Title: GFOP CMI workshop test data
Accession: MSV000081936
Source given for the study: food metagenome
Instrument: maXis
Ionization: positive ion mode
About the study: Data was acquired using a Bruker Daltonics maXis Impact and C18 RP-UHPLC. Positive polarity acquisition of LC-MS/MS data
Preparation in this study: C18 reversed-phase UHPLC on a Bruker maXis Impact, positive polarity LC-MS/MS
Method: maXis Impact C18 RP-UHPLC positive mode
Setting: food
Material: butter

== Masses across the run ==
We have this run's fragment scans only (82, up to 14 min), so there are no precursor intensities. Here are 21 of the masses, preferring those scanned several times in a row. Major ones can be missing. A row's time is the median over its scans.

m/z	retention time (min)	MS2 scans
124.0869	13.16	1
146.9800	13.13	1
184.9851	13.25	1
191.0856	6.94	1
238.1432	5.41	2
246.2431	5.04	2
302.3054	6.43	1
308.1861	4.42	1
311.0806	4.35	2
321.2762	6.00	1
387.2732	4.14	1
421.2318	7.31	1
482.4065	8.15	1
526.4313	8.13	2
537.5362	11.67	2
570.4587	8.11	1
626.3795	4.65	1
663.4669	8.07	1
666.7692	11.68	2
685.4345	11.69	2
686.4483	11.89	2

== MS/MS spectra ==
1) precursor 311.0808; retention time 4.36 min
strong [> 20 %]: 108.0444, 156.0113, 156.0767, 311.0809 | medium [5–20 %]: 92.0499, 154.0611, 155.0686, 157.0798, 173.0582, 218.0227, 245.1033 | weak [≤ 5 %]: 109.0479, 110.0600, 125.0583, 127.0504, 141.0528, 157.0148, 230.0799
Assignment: [M+H]+ of C12H14N4O4S, probably Sulfadimethoxine, COc1cc(NS(=O)(=O)c2ccc(N)cc2)nc(OC)n1. Likely class: Benzene and substituted derivatives.
Chance of each structure for C12H14N4O4S [M+H]+:
Sulfadimethoxine, COc1cc(NS(=O)(=O)c2ccc(N)cc2)nc(OC)n1 79%
sulphamoprine, COc1cc(OC)nc(NS(=O)(=O)c2ccc(N)cc2)n1 9%
Sulfadoxine, COc1ncnc(NS(=O)(=O)c2ccc(N)cc2)c1OC 5%
none of these 7%
Peaks:
311.0809 = C12H15N4O4S+ (precursor)
245.1033 = C12H13N4O2+ loss of H2O2S
218.0227 = C6H8N3O4S+ from *S(=O)(=O)Nc1cc(OC)nc(OC)n1
156.0767 = C6H10N3O2+ from *Nc1cc(OC)nc(OC)n1
156.0113 = C6H6NO2S+ from *S(=O)(=O)c1ccc(N)cc1
154.0611 = C6H8N3O2+ from *Nc1cc(OC)nc(OC)n1
108.0444 = C6H6NO+
92.0499 = C6H6N+ from *c1ccc(N)cc1

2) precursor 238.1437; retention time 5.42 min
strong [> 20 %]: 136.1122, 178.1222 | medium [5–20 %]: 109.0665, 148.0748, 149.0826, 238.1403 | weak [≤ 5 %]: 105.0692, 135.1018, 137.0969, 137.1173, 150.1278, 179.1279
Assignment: Likely formula C13H19NO3 ([M+H]+, ion C13H20NO3+).
Peaks:
178.1222 = C11H16NO+ loss of C2H4O2
150.1278 = C10H16N+ loss of C3H4O3
148.0748 = C9H10NO+ loss of C4H10O2
137.0969 = C9H13O+ loss of C4H7NO2
136.1122 = C9H14N+ loss of C4H6O3

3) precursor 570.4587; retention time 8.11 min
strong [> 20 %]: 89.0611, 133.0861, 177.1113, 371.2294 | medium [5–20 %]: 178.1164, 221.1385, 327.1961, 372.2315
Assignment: Likely formula C29H60O9 ([M+NH4]+, ion C29H64NO9+). Likely class: Organooxygen compounds. A better scan would help confirm this.
Chance of each structure for C29H60O9 [M+NH4]+:
CCCCCCCCCCCC(C)OCCOCCOCCOCCOCCOCCOCCOCCO 22%
CCCCCCCCCCCCCOCCOCCOCCOCCOCCOCCOCCOCCO 15%
none of these 63%
Peaks:
221.1385 = C10H21O5+
177.1113 = C8H17O4+
133.0861 = C6H13O3+

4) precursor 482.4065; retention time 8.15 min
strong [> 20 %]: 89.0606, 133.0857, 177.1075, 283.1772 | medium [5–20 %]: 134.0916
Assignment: Likely formula C25H52O7 ([M+NH4]+, ion C25H56NO7+). Likely class: Organooxygen compounds. A better scan would help confirm this.
Chance of each structure for C25H52O7 [M+NH4]+:
CCCCCCCCCCCCCOCCOCCOCCOCCOCCOCCO 22%
CCCCCCCCCCCC(C)OCCOCCOCCOCCOCCOCCO (in silico) 6%
none of these 72%

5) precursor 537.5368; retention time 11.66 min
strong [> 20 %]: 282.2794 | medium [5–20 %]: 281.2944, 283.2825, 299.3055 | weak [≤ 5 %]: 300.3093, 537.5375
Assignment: [M+H]+ of C34H68N2O2; a weak lead is N-[2-(hexadecanoylamino)ethyl]hexadecanamide, CCCCCCCCCCCCCCCC(=O)NCCNC(=O)CCCCCCCCCCCCCCC or something close to it. Likely class: Fatty Acyls.
Peaks:
537.5375 = C34H69N2O2+ (precursor)
299.3055 = C18H39N2O+
282.2794 = C18H36NO+
281.2944 = C18H37N2+

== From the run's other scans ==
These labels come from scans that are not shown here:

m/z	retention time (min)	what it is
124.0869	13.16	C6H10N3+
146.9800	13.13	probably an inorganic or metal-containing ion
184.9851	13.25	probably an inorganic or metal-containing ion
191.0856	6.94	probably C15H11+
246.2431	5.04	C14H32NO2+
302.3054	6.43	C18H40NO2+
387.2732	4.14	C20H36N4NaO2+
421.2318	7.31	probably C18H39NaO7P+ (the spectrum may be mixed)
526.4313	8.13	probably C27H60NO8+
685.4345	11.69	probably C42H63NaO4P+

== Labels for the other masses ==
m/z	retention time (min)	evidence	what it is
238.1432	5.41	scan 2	probably C13H19NO3 [M+H]+
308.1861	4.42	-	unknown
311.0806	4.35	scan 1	likely Sulfadimethoxine, C12H14N4O4S [M+H]+, often an added standard
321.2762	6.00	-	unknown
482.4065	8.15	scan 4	probably C25H52O7 [M+NH4]+
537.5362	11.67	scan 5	tentatively N-[2-(hexadecanoylamino)ethyl]hexadecanamide or an isomer, C34H68N2O2 [M+H]+, usually a lab contaminant
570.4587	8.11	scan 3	probably C29H60O9 [M+NH4]+
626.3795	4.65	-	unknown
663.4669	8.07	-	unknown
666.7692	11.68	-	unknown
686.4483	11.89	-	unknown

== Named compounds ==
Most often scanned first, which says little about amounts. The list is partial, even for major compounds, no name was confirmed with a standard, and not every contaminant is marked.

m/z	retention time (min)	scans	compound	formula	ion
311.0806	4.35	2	likely Sulfadimethoxine, often an added standard	C12H14N4O4S	[M+H]+
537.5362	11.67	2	tentatively N-[2-(hexadecanoylamino)ethyl]hexadecanamide or an isomer, usually a lab contaminant	C34H68N2O2	[M+H]+